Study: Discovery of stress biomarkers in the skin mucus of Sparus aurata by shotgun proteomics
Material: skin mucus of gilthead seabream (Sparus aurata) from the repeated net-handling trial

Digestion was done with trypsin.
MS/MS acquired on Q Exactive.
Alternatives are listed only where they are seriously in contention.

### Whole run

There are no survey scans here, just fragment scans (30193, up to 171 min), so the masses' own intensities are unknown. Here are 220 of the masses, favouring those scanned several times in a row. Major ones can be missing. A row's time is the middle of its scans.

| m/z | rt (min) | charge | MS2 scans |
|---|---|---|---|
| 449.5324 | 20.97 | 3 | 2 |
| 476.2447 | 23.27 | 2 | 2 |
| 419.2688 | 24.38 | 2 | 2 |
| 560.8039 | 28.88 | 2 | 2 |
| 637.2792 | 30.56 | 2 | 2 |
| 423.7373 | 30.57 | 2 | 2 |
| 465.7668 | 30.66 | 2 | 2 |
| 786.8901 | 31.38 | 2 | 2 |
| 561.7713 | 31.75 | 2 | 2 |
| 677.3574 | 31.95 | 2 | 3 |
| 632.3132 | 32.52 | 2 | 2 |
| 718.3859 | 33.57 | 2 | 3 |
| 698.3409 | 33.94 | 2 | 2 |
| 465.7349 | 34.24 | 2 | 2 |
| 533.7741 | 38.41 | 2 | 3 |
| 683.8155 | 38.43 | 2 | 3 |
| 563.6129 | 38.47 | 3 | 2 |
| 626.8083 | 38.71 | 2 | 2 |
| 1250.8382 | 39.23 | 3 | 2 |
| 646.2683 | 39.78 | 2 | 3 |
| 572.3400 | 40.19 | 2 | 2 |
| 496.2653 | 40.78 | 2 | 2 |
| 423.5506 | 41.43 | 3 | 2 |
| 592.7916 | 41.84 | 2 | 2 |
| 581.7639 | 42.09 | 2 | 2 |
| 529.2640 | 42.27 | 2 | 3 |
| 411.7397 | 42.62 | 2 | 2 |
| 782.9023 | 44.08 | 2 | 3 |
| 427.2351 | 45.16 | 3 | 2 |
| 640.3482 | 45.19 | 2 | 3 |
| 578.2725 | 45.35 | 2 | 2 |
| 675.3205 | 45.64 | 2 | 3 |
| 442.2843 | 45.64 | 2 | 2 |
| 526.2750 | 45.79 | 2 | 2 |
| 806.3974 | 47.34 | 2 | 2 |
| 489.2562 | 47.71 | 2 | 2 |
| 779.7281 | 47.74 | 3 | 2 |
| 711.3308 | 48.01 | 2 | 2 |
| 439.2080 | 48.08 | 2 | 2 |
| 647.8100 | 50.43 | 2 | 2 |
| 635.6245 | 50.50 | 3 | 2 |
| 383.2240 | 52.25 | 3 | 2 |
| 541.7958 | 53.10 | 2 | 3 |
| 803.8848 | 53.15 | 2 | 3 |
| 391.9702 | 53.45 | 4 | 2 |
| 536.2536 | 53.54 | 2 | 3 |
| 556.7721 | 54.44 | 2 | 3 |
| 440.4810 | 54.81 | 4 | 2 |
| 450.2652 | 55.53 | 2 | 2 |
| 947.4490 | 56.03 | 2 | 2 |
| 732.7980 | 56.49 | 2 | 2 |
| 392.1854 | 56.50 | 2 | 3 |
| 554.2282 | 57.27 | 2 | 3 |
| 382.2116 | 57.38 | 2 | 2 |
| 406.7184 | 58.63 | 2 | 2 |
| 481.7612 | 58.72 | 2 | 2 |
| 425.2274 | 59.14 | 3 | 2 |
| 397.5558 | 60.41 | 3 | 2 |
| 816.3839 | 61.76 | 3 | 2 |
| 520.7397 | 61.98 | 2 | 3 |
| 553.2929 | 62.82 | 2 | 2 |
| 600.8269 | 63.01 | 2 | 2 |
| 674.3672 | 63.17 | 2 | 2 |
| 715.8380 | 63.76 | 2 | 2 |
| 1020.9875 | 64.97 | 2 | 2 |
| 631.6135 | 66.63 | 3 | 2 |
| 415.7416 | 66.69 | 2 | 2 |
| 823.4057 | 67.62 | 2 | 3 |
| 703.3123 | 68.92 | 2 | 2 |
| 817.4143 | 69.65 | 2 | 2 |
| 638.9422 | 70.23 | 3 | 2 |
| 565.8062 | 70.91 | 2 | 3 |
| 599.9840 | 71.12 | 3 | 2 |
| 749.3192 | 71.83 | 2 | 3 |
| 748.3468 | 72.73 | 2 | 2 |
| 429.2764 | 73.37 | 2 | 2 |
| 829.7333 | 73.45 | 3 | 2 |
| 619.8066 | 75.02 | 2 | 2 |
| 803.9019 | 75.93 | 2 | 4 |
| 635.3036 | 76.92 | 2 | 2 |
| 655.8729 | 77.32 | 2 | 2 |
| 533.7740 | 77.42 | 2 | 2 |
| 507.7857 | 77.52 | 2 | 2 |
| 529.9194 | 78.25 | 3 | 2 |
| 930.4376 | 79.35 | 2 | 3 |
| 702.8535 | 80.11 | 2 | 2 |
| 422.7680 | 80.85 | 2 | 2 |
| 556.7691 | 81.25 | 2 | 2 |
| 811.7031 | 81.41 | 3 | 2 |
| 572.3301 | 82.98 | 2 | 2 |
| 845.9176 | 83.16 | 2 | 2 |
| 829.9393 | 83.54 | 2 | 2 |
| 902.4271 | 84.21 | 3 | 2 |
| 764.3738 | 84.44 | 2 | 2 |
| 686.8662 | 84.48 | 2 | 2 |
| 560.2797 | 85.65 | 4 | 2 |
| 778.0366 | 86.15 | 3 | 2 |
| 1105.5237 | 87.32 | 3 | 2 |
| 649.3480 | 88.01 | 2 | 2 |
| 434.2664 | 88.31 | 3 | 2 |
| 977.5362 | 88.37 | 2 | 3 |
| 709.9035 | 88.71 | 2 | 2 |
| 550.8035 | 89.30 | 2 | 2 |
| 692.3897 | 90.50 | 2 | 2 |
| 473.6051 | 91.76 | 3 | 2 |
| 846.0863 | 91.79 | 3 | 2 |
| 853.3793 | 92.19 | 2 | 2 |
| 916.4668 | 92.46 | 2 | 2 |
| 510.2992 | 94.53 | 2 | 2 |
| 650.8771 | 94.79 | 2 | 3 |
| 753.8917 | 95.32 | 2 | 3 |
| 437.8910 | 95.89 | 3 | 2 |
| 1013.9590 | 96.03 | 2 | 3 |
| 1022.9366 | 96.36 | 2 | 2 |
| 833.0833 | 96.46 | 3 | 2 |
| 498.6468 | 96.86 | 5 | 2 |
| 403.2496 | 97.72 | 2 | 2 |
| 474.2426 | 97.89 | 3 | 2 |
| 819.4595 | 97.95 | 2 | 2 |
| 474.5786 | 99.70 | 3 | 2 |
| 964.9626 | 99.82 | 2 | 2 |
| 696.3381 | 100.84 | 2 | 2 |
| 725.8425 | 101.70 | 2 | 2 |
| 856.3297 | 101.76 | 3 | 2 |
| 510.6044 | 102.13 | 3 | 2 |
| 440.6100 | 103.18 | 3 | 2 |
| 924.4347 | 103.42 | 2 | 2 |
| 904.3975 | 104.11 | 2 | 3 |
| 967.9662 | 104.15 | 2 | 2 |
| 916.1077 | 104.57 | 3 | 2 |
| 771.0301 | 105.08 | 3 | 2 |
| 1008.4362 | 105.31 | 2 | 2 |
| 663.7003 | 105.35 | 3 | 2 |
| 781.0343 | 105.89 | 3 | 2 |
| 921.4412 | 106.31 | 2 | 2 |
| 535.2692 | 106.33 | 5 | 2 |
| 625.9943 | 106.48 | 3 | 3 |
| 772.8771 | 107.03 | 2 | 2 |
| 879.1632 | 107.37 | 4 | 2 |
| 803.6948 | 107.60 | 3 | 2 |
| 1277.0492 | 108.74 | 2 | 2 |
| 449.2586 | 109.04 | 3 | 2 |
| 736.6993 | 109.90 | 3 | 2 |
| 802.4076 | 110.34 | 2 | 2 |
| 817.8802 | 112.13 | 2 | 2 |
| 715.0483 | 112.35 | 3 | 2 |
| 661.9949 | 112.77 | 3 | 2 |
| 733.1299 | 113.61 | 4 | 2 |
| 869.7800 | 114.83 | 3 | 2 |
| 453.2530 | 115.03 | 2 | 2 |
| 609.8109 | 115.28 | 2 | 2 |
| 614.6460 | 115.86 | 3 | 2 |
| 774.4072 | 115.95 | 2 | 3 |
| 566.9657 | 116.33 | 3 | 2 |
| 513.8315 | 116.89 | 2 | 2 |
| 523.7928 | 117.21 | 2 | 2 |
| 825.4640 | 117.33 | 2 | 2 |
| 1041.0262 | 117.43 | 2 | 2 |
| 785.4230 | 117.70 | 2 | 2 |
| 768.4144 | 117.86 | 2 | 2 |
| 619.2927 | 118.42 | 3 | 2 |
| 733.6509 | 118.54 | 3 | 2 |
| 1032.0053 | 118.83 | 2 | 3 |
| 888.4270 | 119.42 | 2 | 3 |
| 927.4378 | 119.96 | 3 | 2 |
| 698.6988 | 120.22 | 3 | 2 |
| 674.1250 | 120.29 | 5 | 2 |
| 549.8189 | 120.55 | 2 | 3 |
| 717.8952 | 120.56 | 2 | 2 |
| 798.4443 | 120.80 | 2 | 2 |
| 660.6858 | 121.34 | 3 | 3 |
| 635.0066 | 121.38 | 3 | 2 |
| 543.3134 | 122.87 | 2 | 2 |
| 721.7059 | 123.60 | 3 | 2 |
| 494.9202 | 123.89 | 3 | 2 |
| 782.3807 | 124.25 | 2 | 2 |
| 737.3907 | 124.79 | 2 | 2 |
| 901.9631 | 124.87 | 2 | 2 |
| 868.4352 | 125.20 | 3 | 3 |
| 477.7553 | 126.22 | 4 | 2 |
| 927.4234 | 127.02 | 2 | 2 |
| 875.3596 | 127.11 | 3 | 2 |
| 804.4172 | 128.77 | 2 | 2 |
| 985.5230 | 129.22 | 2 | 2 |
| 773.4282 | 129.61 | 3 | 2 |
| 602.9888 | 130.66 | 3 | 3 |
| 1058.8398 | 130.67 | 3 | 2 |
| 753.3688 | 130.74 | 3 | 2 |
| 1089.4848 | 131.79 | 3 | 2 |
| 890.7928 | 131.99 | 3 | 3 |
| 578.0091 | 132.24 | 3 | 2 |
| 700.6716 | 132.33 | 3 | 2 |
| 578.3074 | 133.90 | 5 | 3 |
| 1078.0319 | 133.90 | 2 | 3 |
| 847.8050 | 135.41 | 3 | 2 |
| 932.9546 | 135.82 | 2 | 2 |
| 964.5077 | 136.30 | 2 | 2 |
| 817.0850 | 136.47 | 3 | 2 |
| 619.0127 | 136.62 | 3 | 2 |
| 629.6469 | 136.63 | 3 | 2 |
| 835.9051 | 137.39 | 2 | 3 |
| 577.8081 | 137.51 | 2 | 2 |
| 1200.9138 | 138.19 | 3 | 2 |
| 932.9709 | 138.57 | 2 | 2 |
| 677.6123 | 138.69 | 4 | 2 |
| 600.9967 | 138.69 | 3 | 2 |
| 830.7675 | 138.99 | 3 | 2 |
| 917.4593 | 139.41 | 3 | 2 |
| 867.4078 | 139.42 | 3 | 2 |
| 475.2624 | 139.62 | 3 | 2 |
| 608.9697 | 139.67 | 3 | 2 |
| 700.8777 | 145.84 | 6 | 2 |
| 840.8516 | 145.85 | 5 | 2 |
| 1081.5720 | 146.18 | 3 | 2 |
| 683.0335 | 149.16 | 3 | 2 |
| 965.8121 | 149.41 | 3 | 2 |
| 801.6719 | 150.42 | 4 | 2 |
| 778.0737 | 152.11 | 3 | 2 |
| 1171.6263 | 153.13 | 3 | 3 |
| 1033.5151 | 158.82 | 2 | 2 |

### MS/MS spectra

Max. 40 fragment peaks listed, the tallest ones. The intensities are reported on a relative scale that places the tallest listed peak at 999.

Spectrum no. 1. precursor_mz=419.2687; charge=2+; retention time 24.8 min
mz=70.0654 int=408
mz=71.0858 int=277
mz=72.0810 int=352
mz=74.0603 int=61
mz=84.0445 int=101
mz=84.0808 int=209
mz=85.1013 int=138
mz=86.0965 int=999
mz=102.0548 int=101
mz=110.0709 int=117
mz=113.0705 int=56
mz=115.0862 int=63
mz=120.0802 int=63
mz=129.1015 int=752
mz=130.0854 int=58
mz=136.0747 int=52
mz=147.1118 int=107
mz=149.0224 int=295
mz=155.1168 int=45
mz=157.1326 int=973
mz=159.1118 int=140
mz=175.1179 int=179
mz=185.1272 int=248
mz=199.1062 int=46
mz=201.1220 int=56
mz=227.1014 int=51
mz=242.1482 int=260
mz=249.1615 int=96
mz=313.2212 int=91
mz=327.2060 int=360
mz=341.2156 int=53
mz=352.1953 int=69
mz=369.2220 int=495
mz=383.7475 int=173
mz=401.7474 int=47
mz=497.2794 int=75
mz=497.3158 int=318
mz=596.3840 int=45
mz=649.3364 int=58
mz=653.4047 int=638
Possible peptides:
#1 AIGVKPPR - 0.99
From: Transitional endoplasmic reticulum ATPase (VCP, A0A671VWG5)
Ion assignments: P immonium 70.07, V immonium 72.08, K-NH3 immonium 84.08, L/I immonium 86.10, a2 157.13, y1 175.12, b2 185.13, b3 242.15, y4 2+ 249.16, a4 313.22, y6 2+ 327.21, b4 341.22, y3-NH3 352.20, y3 369.22, y7 2+ 383.75, y4 497.32, y5 596.38, y6 653.40

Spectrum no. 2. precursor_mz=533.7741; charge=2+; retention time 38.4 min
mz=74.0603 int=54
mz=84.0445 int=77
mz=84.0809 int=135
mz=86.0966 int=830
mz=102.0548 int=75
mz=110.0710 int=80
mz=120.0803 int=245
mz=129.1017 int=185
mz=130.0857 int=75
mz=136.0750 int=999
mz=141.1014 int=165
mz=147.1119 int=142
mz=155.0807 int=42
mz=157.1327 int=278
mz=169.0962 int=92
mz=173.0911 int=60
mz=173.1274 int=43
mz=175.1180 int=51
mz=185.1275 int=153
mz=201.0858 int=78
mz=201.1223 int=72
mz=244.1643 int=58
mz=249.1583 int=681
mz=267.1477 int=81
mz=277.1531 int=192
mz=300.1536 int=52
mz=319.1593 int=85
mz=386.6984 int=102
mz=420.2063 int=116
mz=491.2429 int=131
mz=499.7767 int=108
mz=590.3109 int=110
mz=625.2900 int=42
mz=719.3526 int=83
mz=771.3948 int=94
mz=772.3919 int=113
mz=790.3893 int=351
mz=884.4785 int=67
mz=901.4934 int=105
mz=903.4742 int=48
Possible peptides:
#1 YLAEVATGDK - 0.99
From: Tyrosine 3-monooxygenase/tryptophan 5-monooxygenase activation protein, beta polypeptide like (LOC115567184, A0A671V5M6)
Ion assignments: T immonium 74.06, E-H2O immonium 84.04, K-NH3 immonium 84.08, L/I immonium 86.10, E immonium 102.05, y1-H2O 129.10, y1-NH3 130.09, Y immonium 136.08, y1 147.11, internal AT-H2O 155.08, internal LA-CO 157.13, internal AT 173.09, internal LA 185.13, internal AE 201.09, a2 249.16, b2 277.15, internal AEV 300.15, y3 319.16, y4 420.21, y5 491.24, y6 590.31, y7 719.35, y8 790.39, y9 903.47

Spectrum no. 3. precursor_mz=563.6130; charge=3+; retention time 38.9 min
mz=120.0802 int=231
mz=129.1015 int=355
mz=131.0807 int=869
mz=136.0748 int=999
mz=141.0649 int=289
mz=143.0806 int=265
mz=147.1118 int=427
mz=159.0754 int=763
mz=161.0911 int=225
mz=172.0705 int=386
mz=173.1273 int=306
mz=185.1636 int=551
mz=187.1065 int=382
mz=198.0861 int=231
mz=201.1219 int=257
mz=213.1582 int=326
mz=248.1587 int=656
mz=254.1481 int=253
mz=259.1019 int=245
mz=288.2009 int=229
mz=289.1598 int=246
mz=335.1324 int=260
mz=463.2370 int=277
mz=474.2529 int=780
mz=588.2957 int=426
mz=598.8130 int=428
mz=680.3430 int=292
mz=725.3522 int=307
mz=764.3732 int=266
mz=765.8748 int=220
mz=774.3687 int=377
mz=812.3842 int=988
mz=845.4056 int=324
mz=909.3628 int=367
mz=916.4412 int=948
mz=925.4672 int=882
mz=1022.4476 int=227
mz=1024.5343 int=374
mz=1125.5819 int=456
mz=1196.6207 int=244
Possible peptides:
#1 ASGNYATVISHNPETK - 0.99
From: Large ribosomal subunit protein uL2 (RPL8, A0A671XW20)
Ion assignments: y1-H2O 129.10, a2 131.08, Y immonium 136.07, b2-H2O 141.06, y1 147.11, b2 159.08, internal GN 172.07, internal TV-CO 173.13, internal VI-CO 185.16, b3-H2O 198.09, internal TV 201.12, internal VI 213.16, y2 248.16, internal SGN 259.10, internal GNY 335.13, y8 2+ 463.24, y4 474.25, y5 588.30, y11 2+ 598.81, y12 2+ 680.34, y6 725.35, y14 2+ 765.87, y7 812.38, y8 925.47, y9 1024.53, y10 1125.58, y11 1196.62

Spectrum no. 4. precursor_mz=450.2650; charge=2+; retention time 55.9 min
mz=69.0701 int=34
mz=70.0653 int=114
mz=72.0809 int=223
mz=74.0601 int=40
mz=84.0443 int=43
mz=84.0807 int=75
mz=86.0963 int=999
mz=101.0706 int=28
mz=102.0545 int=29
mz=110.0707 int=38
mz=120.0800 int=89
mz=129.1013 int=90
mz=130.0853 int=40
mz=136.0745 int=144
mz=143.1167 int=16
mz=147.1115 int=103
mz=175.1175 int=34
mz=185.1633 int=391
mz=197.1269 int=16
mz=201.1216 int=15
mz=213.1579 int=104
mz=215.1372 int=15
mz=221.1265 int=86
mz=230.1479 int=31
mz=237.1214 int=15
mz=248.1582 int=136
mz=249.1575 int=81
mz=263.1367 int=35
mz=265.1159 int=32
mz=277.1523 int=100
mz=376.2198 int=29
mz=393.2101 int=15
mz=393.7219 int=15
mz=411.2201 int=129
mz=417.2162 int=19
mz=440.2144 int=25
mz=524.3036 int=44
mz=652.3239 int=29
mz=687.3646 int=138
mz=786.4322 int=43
Possible peptides:
#1 IVYLYTK - 0.99
From: Large ribosomal subunit protein eL34 (RPL34, A0A671YYG0)
Ion assignments: V immonium 72.08, T immonium 74.06, K-NH3 immonium 84.08, L/I immonium 86.10, y1-H2O 129.10, y1-NH3 130.09, Y immonium 136.07, y1 147.11, a2 185.16, b2 213.16, y2-H2O 230.15, internal YT-CO 237.12, y2 248.16, internal YL-CO 249.16, internal VY 263.14, internal YT 265.12, internal YL 277.15, b3 376.22, y3-H2O 393.21, y6 2+ 393.72, y3 411.22, internal YLY 440.21, y4 524.30, y5 687.36, y6 786.43

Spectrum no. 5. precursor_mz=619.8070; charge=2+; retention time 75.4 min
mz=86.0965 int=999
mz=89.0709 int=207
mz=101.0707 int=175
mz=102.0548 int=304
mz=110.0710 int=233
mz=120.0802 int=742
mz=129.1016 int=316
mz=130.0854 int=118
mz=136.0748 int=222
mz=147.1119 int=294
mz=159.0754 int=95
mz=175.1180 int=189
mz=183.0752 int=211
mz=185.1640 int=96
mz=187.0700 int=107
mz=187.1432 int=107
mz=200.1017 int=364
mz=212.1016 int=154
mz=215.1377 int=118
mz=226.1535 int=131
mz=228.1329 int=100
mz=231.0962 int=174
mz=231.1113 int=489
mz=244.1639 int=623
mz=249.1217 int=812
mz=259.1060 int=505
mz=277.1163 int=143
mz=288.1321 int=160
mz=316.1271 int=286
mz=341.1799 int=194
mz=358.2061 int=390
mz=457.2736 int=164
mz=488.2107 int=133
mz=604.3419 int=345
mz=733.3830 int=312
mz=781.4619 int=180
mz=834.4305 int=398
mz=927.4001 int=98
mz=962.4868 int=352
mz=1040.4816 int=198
Possible peptides:
#1 EFGATEFVNPK - 0.99
From: Alcohol dehydrogenase class-3 (P79896)
Ion assignments: a1 102.05, F immonium 120.08, y1-H2O 129.10, y1-NH3 130.09, y1 147.11, internal NP 212.10, y2-H2O 226.15, internal TE 231.10, y2 244.16, a2 249.12, b2-H2O 259.11, b2 277.12, b3-H2O 316.13, y3-NH3 341.18, y3 358.21, y4 457.27, b5-H2O 488.21, y5 604.34, y6 733.38, y7 834.43, y9 962.49

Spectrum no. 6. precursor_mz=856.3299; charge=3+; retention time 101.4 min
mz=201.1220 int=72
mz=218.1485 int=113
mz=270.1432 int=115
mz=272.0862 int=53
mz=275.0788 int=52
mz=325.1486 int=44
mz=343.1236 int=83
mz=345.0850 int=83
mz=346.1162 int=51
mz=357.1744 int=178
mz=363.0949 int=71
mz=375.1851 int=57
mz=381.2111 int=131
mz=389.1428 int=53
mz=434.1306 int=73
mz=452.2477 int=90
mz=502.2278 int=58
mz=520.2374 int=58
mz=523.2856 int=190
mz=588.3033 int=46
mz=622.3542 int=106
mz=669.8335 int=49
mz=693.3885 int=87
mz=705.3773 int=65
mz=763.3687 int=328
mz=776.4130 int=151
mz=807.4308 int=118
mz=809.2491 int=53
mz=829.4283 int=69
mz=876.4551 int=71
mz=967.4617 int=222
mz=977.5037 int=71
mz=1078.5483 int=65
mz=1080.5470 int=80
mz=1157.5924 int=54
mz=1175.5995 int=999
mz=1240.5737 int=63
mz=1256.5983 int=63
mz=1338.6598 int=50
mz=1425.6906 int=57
Possible peptides:
#1 DSC(cam)AC(cam)NTGGDC(cam)EC(cam)LC(cam)NAVAAYAK - 0.99
From: VWFD domain-containing protein (A0A671UB16)
Ion assignments: y2-NH3 201.12, y2 218.15, b3-H2O 345.09, internal AC(cam)N 346.12, b3 363.09, y3 381.21, b4 434.13, y4 452.25, y5 523.29, y6 622.35, y7 693.39, y8 807.43, b7 809.25, y9 967.46, y10 1080.55, y11 1240.57

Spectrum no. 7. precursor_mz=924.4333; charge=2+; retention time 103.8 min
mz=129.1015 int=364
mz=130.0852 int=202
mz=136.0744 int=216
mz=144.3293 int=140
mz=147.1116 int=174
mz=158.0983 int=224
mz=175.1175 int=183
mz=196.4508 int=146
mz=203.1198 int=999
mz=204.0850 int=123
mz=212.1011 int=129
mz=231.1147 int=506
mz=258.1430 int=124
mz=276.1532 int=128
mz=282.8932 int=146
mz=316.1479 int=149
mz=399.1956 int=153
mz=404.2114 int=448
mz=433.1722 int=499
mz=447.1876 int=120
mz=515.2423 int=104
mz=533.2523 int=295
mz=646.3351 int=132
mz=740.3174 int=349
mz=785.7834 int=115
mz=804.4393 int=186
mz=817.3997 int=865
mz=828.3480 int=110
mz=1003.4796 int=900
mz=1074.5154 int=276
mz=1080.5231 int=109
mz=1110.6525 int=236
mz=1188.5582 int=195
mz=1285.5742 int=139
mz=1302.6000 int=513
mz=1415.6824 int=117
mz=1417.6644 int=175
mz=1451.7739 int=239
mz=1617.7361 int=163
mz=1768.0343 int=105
Possible peptides:
#1 MVSDINNAWGNLEGAEK - 0.99
From: Actinin, alpha 1 (ACTN1, A0A671YEA6)
Ion assignments: y1-H2O 129.10, y1-NH3 130.09, y1 147.11, a2 203.12, b2 231.11, y2-H2O 258.14, y2 276.15, internal SDI 316.15, y4 404.21, b4 433.17, y5-H2O 515.24, y5 533.25, y6 646.34, y8 817.40, b8-NH3 828.35, y9 1003.48, y10 1074.52, y11 1188.56, y12-NH3 1285.57, y12 1302.60, y13 1415.68, y15 1617.74

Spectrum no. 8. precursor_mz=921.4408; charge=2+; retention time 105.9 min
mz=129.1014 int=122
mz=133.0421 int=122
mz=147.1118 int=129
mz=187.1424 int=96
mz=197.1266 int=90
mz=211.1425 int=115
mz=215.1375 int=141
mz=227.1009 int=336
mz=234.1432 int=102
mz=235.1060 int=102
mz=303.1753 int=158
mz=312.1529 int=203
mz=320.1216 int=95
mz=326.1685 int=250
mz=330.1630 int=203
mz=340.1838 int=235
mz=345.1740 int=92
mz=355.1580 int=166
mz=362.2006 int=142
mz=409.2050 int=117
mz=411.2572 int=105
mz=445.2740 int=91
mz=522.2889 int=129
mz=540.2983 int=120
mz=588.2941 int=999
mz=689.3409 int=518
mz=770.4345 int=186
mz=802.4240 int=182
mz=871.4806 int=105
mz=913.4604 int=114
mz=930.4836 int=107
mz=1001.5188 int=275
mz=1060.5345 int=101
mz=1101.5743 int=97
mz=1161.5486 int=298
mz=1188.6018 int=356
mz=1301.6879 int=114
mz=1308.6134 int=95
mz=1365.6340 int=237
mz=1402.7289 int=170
Possible peptides:
#1 LTDFGFC(cam)AQITPEQSK - 0.99
From: non-specific serine/threonine protein kinase (PAK2, A0A671VCP9)
Ion assignments: y1-H2O 129.10, C(cam) immonium 133.04, y1 147.11, a2 187.14, b2-H2O 197.13, b2 215.14, internal PE 227.10, y2 234.14, b3-H2O 312.15, internal DFG 320.12, b3 330.16, y3-NH3 345.17, internal PEQ 355.16, y3 362.20, y5 588.29, y6 689.34, y7 802.42, y8-NH3 913.46, y8 930.48, y9 1001.52, y10 1161.55, y11 1308.61, y12 1365.63
Probable second peptide in the scan: LPEVTISTETPEVNLAK [z=2] - b2 211.14, b3 340.18, y4 445.27, b5 540.30, y7 770.43, y8 871.48, y10 1101.57, y11 1188.60, y12 1301.69, y13 1402.73

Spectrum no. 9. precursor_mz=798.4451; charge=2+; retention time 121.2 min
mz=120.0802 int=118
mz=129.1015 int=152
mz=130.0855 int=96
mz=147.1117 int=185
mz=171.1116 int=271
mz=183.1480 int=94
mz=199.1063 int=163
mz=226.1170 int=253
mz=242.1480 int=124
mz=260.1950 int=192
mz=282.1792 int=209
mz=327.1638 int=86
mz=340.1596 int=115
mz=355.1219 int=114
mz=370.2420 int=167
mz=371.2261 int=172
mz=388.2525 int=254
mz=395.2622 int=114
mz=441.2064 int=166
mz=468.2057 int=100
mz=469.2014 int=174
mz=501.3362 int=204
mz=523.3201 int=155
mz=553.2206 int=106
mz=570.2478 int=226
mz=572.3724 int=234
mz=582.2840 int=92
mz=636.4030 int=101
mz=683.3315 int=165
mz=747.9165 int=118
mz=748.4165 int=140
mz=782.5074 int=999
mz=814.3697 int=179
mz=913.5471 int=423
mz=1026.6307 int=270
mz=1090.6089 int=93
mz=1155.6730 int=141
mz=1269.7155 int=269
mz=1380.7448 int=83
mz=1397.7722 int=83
Possible peptides:
#1 TPQNELMPIAIQLK - 0.99
From: Lipoxygenase domain-containing protein (LOC115591220, A0A671X1L3)
Ion assignments: y1-H2O 129.10, y1-NH3 130.09, y1 147.11, a2 171.11, b2 199.11, internal PQ 226.12, internal IQ 242.15, y2 260.20, internal PIA 282.18, b3 327.16, internal PQN 340.16, y3-H2O 370.24, y3-NH3 371.23, y3 388.25, internal PIAI 395.26, b4 441.21, internal PQNE 469.20, y4 501.34, internal PIAIQ 523.32, b5-NH3 553.22, b5 570.25, y5 572.37, internal PQNEL 582.28, internal PIAIQL 636.40, b6 683.33, y13 2+ 747.92, y13 2+ isotope 748.42, y7 782.51, b7 814.37, y8 913.55, y9 1026.63, y10 1155.67, y11 1269.72, y12-NH3 1380.74, y12 1397.77

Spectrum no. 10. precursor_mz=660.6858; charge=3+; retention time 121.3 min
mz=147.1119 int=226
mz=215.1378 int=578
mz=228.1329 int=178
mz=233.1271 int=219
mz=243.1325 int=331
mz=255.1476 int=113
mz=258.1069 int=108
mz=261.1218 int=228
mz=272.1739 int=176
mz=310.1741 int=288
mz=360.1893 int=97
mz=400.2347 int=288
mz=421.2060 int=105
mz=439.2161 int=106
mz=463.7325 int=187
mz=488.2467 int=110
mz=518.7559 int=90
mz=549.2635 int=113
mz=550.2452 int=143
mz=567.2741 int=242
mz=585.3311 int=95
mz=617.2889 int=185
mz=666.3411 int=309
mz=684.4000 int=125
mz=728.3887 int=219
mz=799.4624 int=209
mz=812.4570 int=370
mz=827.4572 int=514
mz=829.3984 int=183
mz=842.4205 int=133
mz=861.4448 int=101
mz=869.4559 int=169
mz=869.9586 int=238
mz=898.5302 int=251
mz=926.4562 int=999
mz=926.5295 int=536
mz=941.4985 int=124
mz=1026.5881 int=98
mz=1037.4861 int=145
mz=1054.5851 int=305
Possible peptides:
#1 LESLREVVQPYVQEYK - 0.99
From: Apolipoprotein A-I (apoa1, O42175)
Ion assignments: y1 147.11, a2 215.14, internal VQ 228.13, internal PY-CO 233.13, b2 243.13, internal QE 258.11, internal PY 261.12, y2 310.17, internal PYV 360.19, y3-H2O 421.21, y3 439.22, y7 2+ 463.73, internal VQPY 488.25, y8-H2O 2+ 518.76, y4-H2O 549.26, y4-NH3 550.25, y4 567.27, internal PYVQE 617.29, y5 666.34, b6 728.39, a7 799.46, b7 827.46, y6 829.40, y14 2+ 869.46, y14 2+ isotope 869.96, a8 898.53, y7 926.46, b8 926.53, a9 1026.59, y8-NH3 1037.49, b9 1054.59

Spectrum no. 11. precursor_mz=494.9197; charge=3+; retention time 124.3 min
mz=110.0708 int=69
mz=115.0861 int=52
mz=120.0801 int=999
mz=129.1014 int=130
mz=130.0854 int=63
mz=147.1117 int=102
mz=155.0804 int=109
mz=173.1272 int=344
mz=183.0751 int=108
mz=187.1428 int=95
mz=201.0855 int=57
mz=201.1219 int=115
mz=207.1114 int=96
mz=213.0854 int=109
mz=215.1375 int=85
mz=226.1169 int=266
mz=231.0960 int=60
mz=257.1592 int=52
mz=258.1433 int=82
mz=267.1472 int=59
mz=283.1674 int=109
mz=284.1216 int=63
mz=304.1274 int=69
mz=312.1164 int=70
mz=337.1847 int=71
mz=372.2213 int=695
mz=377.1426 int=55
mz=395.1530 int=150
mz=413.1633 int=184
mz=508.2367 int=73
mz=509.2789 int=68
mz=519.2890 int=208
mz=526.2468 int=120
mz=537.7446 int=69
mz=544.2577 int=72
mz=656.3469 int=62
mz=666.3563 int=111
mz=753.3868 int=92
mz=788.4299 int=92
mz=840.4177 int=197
Possible peptides:
#1 EAETLVSSFFPQK - 0.99
From: Proteasome activator complex subunit 1 (PSME1, A0A671VJZ2)
Ion assignments: F immonium 120.08, y1-H2O 129.10, y1-NH3 130.09, y1 147.11, b2-H2O 183.08, internal TL-CO 187.14, b2 201.09, internal ET-H2O 213.09, internal TL 215.14, internal PQ 226.12, internal ET 231.10, y2-H2O 257.16, y2-NH3 258.14, b3-H2O 312.12, y3 372.22, b4-H2O 413.16, y4 519.29, b5-H2O 526.25, b5 544.26, y5 666.36, y6 753.39, y7 840.42

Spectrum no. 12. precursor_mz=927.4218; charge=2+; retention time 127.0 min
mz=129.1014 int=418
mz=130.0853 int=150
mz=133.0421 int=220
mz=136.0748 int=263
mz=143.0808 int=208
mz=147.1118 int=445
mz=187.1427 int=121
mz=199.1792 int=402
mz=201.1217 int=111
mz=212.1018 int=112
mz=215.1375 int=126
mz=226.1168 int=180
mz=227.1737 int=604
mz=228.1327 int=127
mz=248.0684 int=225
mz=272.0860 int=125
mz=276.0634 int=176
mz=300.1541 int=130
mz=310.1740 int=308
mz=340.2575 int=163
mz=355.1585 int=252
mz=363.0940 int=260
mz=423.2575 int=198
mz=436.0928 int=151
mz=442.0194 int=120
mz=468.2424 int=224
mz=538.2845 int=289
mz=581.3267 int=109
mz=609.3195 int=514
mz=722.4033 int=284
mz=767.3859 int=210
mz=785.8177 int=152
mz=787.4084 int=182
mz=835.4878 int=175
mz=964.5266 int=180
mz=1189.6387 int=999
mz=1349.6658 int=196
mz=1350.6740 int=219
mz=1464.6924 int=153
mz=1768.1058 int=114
Possible peptides:
#1 AASC(cam)DC(cam)PQELIADLYK - 0.99
From: RNA helicase (IFIH1, A0A671Y2L6)
Ion assignments: y1-H2O 129.10, y1-NH3 130.09, C(cam) immonium 133.04, Y immonium 136.07, b2 143.08, y1 147.11, internal LI-CO 199.18, b3-H2O 212.10, internal PQ 226.12, internal LI 227.17, internal SC(cam) 248.07, internal C(cam)D 276.06, internal IAD 300.15, y2 310.17, internal PQE 355.16, internal SC(cam)D 363.09, y3 423.26, internal C(cam)DC(cam) 436.09, internal PQEL 468.24, y4 538.28, internal PQELI 581.33, y5 609.32, y6 722.40, y7 835.49, y8 964.53, y10 1189.64, y11 1349.67, y11 isotope 1350.67, y12 1464.69

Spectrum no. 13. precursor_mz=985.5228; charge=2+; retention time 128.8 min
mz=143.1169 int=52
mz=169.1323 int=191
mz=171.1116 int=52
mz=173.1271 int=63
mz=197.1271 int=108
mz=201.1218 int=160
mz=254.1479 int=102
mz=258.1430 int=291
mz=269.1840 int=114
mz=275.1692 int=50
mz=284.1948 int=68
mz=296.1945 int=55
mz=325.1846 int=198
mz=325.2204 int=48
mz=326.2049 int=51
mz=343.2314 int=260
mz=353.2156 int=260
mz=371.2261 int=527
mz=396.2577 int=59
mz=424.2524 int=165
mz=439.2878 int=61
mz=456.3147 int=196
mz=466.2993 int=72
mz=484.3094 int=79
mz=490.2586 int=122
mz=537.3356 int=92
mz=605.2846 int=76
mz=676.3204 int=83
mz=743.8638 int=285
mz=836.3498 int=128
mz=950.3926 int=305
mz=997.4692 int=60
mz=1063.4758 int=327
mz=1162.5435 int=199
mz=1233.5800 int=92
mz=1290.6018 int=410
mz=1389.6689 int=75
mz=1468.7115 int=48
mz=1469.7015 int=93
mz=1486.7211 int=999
Possible peptides:
#1 ISLGLPVGAVINC(cam)ADNTGAK - 0.99
From: Large ribosomal subunit protein uL14 (RPL23, A0A671UMH9)
Ion assignments: internal LG-CO 143.12, internal PV-CO 169.13, internal LG 171.11, a2 173.13, internal PV 197.13, b2 201.12, internal PVG 254.15, y3-NH3 258.14, y3 275.17, internal LGL 284.19, b3-H2O 296.19, internal PVGA 325.18, a4 343.23, b4-H2O 353.22, b4 371.23, internal PVGAV 424.25, a5 456.31, b5-H2O 466.30, b5 484.31, y5 490.26, internal PVGAVI 537.34, y6 605.28, y7 676.32, y15 2+ 743.86, y8 836.35, y9 950.39, y10 1063.48, y11 1162.54, y12 1233.58, y13 1290.60, y14 1389.67, y15-H2O 1468.71, y15-NH3 1469.70, y15 1486.72

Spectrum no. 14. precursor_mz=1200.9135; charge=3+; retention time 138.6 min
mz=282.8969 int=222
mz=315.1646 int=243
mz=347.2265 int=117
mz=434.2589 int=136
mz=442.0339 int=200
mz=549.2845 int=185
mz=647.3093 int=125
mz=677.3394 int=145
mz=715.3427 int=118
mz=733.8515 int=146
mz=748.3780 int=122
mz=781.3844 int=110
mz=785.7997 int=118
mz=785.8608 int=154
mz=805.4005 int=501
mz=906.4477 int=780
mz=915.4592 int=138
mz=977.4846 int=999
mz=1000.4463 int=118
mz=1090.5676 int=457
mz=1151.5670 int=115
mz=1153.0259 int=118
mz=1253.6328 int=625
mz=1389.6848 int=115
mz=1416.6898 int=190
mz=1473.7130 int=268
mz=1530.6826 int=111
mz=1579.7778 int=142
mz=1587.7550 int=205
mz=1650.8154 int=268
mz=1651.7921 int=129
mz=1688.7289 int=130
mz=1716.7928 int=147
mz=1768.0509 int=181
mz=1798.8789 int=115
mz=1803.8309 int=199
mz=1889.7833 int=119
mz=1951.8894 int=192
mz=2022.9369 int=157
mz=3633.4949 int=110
Possible peptides:
#1 TNVANFPGHSGPVTSIAFSENGYYLATGAQDSSLK - 0.99
From: Pre-mRNA-processing factor 19 (PRPF19, A0A671WYI7)
Ion assignments: b3 315.16, y3 347.23, y4 434.26, y5 549.28, b6 647.31, y6 677.34, b15 2+ 733.85, y7 748.38, b16-H2O 2+ 781.38, y15-NH3 2+ 785.86, y8 805.40, y9 906.45, y10 977.48, y11 1090.57, y12 1253.63, y13 1416.69, y14 1473.71, b16 1579.78, y15 1587.76, b17 1650.82, y16 1716.79, y17 1803.83

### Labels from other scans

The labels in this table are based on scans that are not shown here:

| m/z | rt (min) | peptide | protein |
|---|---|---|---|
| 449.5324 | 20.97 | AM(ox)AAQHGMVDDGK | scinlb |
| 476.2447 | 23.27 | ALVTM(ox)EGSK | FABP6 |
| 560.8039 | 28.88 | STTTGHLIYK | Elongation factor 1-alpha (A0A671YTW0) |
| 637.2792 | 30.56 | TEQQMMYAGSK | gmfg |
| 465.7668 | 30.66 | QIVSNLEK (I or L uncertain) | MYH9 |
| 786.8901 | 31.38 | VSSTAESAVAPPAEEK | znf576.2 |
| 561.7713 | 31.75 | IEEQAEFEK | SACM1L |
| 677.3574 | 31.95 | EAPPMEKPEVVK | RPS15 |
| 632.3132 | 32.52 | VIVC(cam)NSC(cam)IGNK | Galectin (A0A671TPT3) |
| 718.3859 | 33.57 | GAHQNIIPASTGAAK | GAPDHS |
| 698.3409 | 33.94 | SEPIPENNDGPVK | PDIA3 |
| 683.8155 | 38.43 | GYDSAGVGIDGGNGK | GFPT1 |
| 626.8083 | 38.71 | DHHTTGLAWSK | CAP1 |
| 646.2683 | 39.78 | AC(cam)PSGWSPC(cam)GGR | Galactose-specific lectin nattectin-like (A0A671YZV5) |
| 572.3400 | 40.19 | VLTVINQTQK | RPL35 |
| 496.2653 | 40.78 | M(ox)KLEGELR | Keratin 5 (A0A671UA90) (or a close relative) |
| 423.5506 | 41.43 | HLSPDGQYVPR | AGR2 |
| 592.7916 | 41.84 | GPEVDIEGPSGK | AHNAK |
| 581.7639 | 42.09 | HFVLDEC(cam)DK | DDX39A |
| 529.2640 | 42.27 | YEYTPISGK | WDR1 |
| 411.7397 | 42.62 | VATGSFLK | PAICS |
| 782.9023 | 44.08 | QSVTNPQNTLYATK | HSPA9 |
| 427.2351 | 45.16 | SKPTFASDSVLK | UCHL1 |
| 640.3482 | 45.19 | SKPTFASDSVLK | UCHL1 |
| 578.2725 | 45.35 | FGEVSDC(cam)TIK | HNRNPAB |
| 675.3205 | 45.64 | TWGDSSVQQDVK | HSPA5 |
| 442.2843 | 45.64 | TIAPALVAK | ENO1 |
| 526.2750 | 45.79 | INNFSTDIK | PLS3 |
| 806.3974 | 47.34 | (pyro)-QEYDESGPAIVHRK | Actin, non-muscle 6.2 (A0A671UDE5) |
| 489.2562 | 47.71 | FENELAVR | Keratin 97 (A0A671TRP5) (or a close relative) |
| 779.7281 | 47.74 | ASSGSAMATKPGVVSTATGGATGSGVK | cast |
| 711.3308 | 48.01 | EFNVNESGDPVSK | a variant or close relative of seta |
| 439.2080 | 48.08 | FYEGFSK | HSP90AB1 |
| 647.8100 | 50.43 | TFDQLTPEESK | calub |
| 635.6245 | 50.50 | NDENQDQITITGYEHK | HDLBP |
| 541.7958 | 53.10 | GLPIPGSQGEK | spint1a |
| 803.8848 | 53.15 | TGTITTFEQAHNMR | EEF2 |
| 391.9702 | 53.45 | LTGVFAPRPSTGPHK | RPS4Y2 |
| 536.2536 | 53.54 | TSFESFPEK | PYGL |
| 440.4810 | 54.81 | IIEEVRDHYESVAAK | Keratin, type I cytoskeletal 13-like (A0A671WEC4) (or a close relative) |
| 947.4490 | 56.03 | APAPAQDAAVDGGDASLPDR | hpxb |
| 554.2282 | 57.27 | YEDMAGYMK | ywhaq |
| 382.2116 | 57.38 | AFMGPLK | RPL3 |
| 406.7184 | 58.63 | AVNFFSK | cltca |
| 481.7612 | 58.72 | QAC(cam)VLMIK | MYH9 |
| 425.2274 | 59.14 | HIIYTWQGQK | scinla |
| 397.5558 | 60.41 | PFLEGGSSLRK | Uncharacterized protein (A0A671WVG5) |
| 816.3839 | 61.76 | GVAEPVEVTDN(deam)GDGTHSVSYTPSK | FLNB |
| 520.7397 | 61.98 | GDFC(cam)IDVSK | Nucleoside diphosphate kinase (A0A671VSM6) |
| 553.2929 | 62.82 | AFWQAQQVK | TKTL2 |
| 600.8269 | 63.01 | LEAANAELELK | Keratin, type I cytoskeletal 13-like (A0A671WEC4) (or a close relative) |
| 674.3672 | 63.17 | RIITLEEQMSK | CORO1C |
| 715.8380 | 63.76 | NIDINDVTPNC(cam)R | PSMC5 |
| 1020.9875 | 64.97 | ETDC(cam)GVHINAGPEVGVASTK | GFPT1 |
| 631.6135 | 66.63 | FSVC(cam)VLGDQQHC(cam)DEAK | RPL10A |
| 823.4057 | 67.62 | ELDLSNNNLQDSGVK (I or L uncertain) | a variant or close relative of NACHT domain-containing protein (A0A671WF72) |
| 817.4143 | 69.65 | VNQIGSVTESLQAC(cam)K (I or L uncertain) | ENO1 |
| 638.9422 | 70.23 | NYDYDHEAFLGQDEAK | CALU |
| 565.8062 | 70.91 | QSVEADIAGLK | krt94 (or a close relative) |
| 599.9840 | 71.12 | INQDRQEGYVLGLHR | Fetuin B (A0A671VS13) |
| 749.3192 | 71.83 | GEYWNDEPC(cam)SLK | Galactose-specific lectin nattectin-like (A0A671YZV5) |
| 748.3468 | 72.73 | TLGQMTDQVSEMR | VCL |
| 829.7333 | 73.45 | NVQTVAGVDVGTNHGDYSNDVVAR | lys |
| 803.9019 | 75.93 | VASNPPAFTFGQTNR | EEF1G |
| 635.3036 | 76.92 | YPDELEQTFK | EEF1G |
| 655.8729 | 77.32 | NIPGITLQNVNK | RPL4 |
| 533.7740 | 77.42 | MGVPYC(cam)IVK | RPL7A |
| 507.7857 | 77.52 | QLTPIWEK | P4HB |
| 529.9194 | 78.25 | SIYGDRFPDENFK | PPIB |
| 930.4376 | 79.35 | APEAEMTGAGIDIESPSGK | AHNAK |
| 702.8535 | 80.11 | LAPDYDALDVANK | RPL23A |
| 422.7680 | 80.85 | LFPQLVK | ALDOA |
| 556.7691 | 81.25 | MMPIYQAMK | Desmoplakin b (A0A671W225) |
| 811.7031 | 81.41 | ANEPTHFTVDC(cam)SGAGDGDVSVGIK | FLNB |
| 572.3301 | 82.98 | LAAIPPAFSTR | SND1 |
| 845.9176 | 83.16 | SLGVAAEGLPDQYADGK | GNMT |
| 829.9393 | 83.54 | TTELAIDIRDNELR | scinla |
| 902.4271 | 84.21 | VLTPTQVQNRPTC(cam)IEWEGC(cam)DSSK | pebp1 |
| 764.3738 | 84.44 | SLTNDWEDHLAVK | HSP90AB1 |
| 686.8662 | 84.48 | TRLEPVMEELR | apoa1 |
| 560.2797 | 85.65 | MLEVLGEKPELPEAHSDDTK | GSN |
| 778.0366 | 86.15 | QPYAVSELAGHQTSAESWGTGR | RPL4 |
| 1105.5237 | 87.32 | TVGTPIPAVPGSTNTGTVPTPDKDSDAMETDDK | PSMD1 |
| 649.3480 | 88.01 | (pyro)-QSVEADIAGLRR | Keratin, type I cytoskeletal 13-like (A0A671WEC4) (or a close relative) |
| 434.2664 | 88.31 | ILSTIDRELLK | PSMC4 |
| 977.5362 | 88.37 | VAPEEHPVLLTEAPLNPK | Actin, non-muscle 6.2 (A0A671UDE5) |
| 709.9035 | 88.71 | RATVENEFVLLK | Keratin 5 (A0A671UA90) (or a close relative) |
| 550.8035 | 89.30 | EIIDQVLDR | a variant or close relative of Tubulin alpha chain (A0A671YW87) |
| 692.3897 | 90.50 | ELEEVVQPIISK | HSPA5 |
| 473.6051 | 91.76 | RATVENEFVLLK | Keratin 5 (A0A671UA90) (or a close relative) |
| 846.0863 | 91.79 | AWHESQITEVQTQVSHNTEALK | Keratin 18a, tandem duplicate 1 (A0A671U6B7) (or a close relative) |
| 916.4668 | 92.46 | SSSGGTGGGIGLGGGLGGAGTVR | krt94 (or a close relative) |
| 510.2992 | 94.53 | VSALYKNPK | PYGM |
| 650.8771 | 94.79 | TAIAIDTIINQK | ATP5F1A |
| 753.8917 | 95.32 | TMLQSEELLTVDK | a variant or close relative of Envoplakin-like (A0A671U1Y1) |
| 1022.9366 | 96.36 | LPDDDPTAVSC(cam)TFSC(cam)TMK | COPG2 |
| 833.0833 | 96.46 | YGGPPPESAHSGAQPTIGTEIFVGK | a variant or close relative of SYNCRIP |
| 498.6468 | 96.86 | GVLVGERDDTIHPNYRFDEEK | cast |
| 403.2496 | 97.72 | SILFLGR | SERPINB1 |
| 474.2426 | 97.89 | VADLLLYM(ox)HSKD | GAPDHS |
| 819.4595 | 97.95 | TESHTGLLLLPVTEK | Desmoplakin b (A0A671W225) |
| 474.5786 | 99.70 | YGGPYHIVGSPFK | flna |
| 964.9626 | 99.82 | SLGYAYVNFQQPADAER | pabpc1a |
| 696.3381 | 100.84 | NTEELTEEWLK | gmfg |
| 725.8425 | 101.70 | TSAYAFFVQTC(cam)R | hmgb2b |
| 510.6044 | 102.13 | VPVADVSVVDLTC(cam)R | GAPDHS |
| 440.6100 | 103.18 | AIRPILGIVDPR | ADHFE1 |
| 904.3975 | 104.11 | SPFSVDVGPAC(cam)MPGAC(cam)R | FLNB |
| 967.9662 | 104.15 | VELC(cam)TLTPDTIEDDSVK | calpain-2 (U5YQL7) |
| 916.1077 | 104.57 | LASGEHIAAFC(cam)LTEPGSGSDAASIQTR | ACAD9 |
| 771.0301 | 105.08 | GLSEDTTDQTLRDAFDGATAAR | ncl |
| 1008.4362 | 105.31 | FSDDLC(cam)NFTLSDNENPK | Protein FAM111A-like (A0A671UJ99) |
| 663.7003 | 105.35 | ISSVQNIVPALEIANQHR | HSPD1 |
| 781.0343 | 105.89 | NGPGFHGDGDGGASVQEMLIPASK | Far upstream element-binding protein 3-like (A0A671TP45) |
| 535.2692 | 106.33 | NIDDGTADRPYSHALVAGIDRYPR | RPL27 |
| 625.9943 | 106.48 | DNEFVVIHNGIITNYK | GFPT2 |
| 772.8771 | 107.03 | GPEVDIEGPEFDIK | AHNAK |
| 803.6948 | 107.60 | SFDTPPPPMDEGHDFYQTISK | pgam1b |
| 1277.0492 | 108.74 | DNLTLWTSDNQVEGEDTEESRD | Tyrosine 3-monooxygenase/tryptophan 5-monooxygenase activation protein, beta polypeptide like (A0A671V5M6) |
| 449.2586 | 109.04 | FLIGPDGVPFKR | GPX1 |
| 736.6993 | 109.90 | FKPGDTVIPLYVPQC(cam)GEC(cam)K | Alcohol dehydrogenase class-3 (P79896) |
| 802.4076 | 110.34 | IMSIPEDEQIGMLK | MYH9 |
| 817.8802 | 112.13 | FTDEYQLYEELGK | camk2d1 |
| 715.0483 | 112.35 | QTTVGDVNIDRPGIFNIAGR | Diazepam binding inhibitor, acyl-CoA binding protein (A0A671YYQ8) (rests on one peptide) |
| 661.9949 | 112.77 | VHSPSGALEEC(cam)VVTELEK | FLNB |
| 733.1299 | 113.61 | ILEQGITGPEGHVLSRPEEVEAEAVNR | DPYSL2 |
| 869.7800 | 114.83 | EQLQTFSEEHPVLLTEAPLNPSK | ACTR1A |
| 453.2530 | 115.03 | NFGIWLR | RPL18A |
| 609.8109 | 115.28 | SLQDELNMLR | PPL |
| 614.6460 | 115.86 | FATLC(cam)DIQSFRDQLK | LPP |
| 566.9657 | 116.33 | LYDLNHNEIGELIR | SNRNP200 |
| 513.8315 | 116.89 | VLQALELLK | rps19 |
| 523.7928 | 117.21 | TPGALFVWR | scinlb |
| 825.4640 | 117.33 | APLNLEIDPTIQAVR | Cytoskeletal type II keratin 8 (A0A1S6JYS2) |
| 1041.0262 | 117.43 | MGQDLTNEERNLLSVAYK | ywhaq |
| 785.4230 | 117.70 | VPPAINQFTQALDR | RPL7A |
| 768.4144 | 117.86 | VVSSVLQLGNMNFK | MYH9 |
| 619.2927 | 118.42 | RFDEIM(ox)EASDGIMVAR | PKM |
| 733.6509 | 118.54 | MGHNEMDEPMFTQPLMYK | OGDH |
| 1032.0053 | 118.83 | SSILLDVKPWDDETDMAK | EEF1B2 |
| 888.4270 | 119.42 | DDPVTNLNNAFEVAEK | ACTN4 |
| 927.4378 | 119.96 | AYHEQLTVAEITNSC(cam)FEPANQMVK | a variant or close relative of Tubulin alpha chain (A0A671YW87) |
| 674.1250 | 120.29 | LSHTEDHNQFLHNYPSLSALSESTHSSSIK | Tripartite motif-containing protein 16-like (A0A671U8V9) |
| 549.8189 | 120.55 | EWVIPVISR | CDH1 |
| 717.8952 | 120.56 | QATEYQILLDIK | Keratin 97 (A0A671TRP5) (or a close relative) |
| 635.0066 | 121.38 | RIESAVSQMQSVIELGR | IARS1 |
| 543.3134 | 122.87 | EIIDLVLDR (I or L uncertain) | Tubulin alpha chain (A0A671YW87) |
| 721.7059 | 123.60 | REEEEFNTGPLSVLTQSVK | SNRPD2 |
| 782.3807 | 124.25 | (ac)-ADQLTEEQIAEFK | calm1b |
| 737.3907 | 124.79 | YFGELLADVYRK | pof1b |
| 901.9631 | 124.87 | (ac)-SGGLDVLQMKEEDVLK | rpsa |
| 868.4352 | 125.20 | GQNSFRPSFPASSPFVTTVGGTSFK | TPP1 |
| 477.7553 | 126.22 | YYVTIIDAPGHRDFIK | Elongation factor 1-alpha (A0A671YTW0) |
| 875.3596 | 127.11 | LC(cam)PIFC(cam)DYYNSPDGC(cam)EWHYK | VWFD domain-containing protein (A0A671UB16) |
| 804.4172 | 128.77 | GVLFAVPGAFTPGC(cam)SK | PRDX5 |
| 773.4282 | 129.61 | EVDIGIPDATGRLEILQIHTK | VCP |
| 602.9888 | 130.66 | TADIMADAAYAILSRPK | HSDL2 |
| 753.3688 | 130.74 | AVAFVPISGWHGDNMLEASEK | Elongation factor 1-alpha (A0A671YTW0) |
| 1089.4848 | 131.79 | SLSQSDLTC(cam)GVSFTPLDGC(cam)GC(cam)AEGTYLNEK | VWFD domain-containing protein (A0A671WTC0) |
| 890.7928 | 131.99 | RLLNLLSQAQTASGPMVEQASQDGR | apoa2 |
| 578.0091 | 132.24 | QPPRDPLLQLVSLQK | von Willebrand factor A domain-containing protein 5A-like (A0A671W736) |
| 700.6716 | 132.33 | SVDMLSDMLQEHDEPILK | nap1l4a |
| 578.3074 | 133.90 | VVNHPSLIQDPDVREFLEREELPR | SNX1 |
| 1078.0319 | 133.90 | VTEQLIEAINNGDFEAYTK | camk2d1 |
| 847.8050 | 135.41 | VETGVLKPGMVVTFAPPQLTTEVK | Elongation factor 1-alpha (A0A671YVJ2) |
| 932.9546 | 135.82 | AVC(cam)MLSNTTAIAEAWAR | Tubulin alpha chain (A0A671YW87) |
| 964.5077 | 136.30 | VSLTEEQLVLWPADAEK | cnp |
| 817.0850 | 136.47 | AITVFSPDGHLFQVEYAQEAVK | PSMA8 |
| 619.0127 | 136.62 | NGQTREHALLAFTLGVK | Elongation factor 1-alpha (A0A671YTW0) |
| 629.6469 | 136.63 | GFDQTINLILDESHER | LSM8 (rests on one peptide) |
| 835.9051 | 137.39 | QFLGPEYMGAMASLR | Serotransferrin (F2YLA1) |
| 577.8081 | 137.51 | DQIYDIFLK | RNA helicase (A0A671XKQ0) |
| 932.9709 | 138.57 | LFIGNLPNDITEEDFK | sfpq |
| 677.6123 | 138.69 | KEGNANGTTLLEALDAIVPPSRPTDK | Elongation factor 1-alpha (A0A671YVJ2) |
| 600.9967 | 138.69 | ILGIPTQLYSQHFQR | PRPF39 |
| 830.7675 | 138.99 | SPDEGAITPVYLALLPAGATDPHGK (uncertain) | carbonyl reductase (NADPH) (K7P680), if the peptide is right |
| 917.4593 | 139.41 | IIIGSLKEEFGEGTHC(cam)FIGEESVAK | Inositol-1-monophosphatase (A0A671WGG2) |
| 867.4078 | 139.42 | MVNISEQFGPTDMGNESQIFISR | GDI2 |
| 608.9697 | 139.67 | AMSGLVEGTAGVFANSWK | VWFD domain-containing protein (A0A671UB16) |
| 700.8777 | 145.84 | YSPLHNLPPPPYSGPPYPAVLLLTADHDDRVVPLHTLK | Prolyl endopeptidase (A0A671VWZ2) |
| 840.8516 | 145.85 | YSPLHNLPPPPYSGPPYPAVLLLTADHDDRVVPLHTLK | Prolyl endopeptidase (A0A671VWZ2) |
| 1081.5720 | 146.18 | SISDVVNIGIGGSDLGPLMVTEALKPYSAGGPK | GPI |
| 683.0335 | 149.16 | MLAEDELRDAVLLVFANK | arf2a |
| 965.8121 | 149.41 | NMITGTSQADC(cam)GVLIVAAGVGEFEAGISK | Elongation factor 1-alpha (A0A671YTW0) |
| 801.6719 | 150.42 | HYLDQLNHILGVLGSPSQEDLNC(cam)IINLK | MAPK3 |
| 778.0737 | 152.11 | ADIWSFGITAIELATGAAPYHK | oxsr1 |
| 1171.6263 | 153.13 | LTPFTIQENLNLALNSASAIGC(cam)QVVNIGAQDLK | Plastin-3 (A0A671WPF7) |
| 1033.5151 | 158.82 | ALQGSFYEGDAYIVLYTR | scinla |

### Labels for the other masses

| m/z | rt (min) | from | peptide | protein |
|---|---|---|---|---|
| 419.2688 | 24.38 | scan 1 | AIGVKPPR | VCP |
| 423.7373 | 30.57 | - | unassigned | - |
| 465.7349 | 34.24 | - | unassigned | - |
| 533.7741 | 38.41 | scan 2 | YLAEVATGDK | Tyrosine 3-monooxygenase/tryptophan 5-monooxygenase activation protein, beta polypeptide like (A0A671V5M6) |
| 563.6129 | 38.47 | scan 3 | ASGNYATVISHNPETK | RPL8 |
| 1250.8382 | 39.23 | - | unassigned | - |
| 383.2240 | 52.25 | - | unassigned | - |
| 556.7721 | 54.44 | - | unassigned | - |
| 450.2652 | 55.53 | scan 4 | IVYLYTK | RPL34 |
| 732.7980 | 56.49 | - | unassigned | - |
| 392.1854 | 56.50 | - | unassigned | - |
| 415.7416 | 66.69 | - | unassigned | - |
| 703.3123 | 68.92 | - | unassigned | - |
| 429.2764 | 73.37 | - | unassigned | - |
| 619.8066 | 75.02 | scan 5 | EFGATEFVNPK | Alcohol dehydrogenase class-3 (P79896) |
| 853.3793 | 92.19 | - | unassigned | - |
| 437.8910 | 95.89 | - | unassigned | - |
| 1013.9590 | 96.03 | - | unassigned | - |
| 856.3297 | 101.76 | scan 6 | DSC(cam)AC(cam)NTGGDC(cam)EC(cam)LC(cam)NAVAAYAK | VWFD domain-containing protein (A0A671UB16) |
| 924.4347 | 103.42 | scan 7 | MVSDINNAWGNLEGAEK | ACTN1 |
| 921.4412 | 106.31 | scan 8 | LTDFGFC(cam)AQITPEQSK | PAK2 |
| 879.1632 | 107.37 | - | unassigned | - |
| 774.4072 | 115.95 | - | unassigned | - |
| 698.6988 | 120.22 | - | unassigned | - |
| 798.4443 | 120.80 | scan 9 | TPQNELMPIAIQLK | Lipoxygenase domain-containing protein (A0A671X1L3) |
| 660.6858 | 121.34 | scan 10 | LESLREVVQPYVQEYK | apoa1 |
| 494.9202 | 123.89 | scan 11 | EAETLVSSFFPQK | PSME1 |
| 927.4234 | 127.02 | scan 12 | AASC(cam)DC(cam)PQELIADLYK | IFIH1 |
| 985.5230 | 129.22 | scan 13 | ISLGLPVGAVINC(cam)ADNTGAK | RPL23 |
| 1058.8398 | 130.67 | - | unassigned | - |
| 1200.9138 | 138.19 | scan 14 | TNVANFPGHSGPVTSIAFSENGYYLATGAQDSSLK | PRPF19 |
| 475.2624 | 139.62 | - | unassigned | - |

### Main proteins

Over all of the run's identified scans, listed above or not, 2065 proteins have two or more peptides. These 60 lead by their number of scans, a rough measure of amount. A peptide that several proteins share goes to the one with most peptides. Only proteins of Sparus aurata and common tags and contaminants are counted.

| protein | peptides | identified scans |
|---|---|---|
| Actin, non-muscle 6.2 (LOC115581364, A0A671UDE5) | 58 | 703 |
| Scinderin like a (scinla, A0A671V0U3) | 48 | 462 |
| Desmoplakin b (LOC115591463, A0A671W225) | 190 | 348 |
| Keratin, type I cytoskeletal 13-like (LOC115575999, A0A671WEC4) | 57 | 309 |
| Keratin 5 (LOC115584555, A0A671UA90) | 39 | 307 |
| Myosin-9 (MYH9, A0A671YF98) | 114 | 261 |
| Filamin B (FLNB, A0A671XU40) | 107 | 235 |
| AHNAK nucleoprotein (AHNAK, A0A671VWS5) | 138 | 209 |
| Glyceraldehyde-3-phosphate dehydrogenase (GAPDHS, A0A671WFH9) | 25 | 204 |
| Deoxycytidylate deaminase (LOC115581070, A0A671W2G8) | 17 | 178 |
| Periplakin (PPL, A0A671V0I1) | 98 | 168 |
| Elongation factor 1-alpha (LOC115578801, A0A671YTW0) | 26 | 153 |
| Heat shock protein 8 (HSPA8, A0A671U983) | 41 | 138 |
| Scinderin like b (scinlb, A0A671XSP4) | 38 | 131 |
| Inositol-1-monophosphatase (LOC115570187, A0A671WGG2) | 24 | 125 |
| EF-hand domain-containing protein (A0A671W847) | 13 | 115 |
| Elongation factor 2 (EEF2, A0A671UK57) | 46 | 108 |
| Alpha-1,4 glucan phosphorylase (PYGL, A0A671WEA0) | 45 | 103 |
| Actinin alpha 4 (ACTN4, A0A671WKF9) | 31 | 99 |
| Transitional endoplasmic reticulum ATPase (VCP, A0A671VWG5) | 46 | 96 |
| Tubulin alpha chain (LOC115577038, A0A671YW87) | 42 | 93 |
| Plectin b (LOC115567390, A0A671WSJ2) | 80 | 92 |
| Myosin-9 (MYH9, A0A671YFK1) | 60 | 92 |
| Filamin A (flna, A0A671TL89) | 64 | 91 |
| Clathrin heavy chain (cltca, A0A671V0B5) | 52 | 84 |
| Protein disulfide-isomerase (PDIA3, A0A671XUZ4) | 30 | 84 |
| Calpastatin (cast, A0A671UB68) | 35 | 82 |
| Protein disulfide-isomerase (P4HB, A0A671TLY7) | 30 | 82 |
| 14-3-3 domain-containing protein (ywhaz, A0A671TNW1) | 19 | 82 |
| 14-3-3 domain-containing protein (ywhaq, A0A671YNB7) | 15 | 82 |
| VWFD domain-containing protein (A0A671UB16) | 36 | 79 |
| Heat shock protein 90, alpha (cytosolic), class B member 1 (HSP90AB1, A0A671UEE4) | 41 | 78 |
| Tubulin beta chain (A0A671YHJ9) | 22 | 78 |
| Bifunctional glutamate/proline--tRNA ligase (EPRS1, A0A671YUF6) | 50 | 77 |
| E1 ubiquitin-activating enzyme (uba1, A0A671UQN0) | 41 | 77 |
| Junction plakoglobin a (JUP, A0A671TTF4) | 31 | 76 |
| Cytoplasmic dynein 1 heavy chain 1 (DYNC1H1, A0A671V6I0) | 63 | 75 |
| VWFD domain-containing protein (A0A671WTC0) | 43 | 72 |
| Fructose-bisphosphate aldolase (ALDOA, A0A671VEZ0) | 22 | 69 |
| Keratin 15 (krt94, A0A671TYG0) | 26 | 68 |
| Adenylyl cyclase-associated protein (CAP1, A0A671U7N5) | 25 | 68 |
| Keratin, type II cytoskeletal 8-like (LOC115583920, A0A671XHD7) | 37 | 67 |
| Envoplakin a (evpla, A0A671YGU6) | 58 | 65 |
| Envoplakin-like (LOC115575925, A0A671U1Y1) | 54 | 65 |
| Branched-chain-amino-acid aminotransferase (BCAT2, A0A671XCP9) | 22 | 65 |
| Transketolase (TKTL2, A0A671USA3) | 33 | 64 |
| Kinectin 1 (KTN1, A0A671USY5) | 45 | 63 |
| Anterior gradient 2 (AGR2, A0A671U4C8) | 9 | 62 |
| glutamine--fructose-6-phosphate transaminase (isomerizing) (GFPT1, A0A671UJ77) | 31 | 61 |
| Serotransferrin (Tf, F2YLA1) | 27 | 61 |
| Endoplasmic reticulum chaperone BIP (HSPA5, A0A671V0X6) | 26 | 60 |
| Pyruvate kinase (PKM, A0A671VT28) | 26 | 60 |
| Apolipoprotein A-I (apoa1, O42175) | 21 | 60 |
| Complement C1q-like protein 4 (LOC115589657, A0A671W0Q7) | 13 | 59 |
| Myosin-10-like (myh14, A0A671X426) | 43 | 58 |
| Keratin 97 (LOC115578798, A0A671TRP5) | 34 | 58 |
| Vigilin (HDLBP, A0A671VJ82) | 33 | 58 |
| IQ motif containing GTPase activating protein 1 (IQGAP1, A0A671W1W4) | 47 | 57 |
| Actinin, alpha 1 (ACTN1, A0A671YEA6) | 38 | 57 |
| adenosylhomocysteinase (AHCY, A0A671UQ44) | 18 | 56 |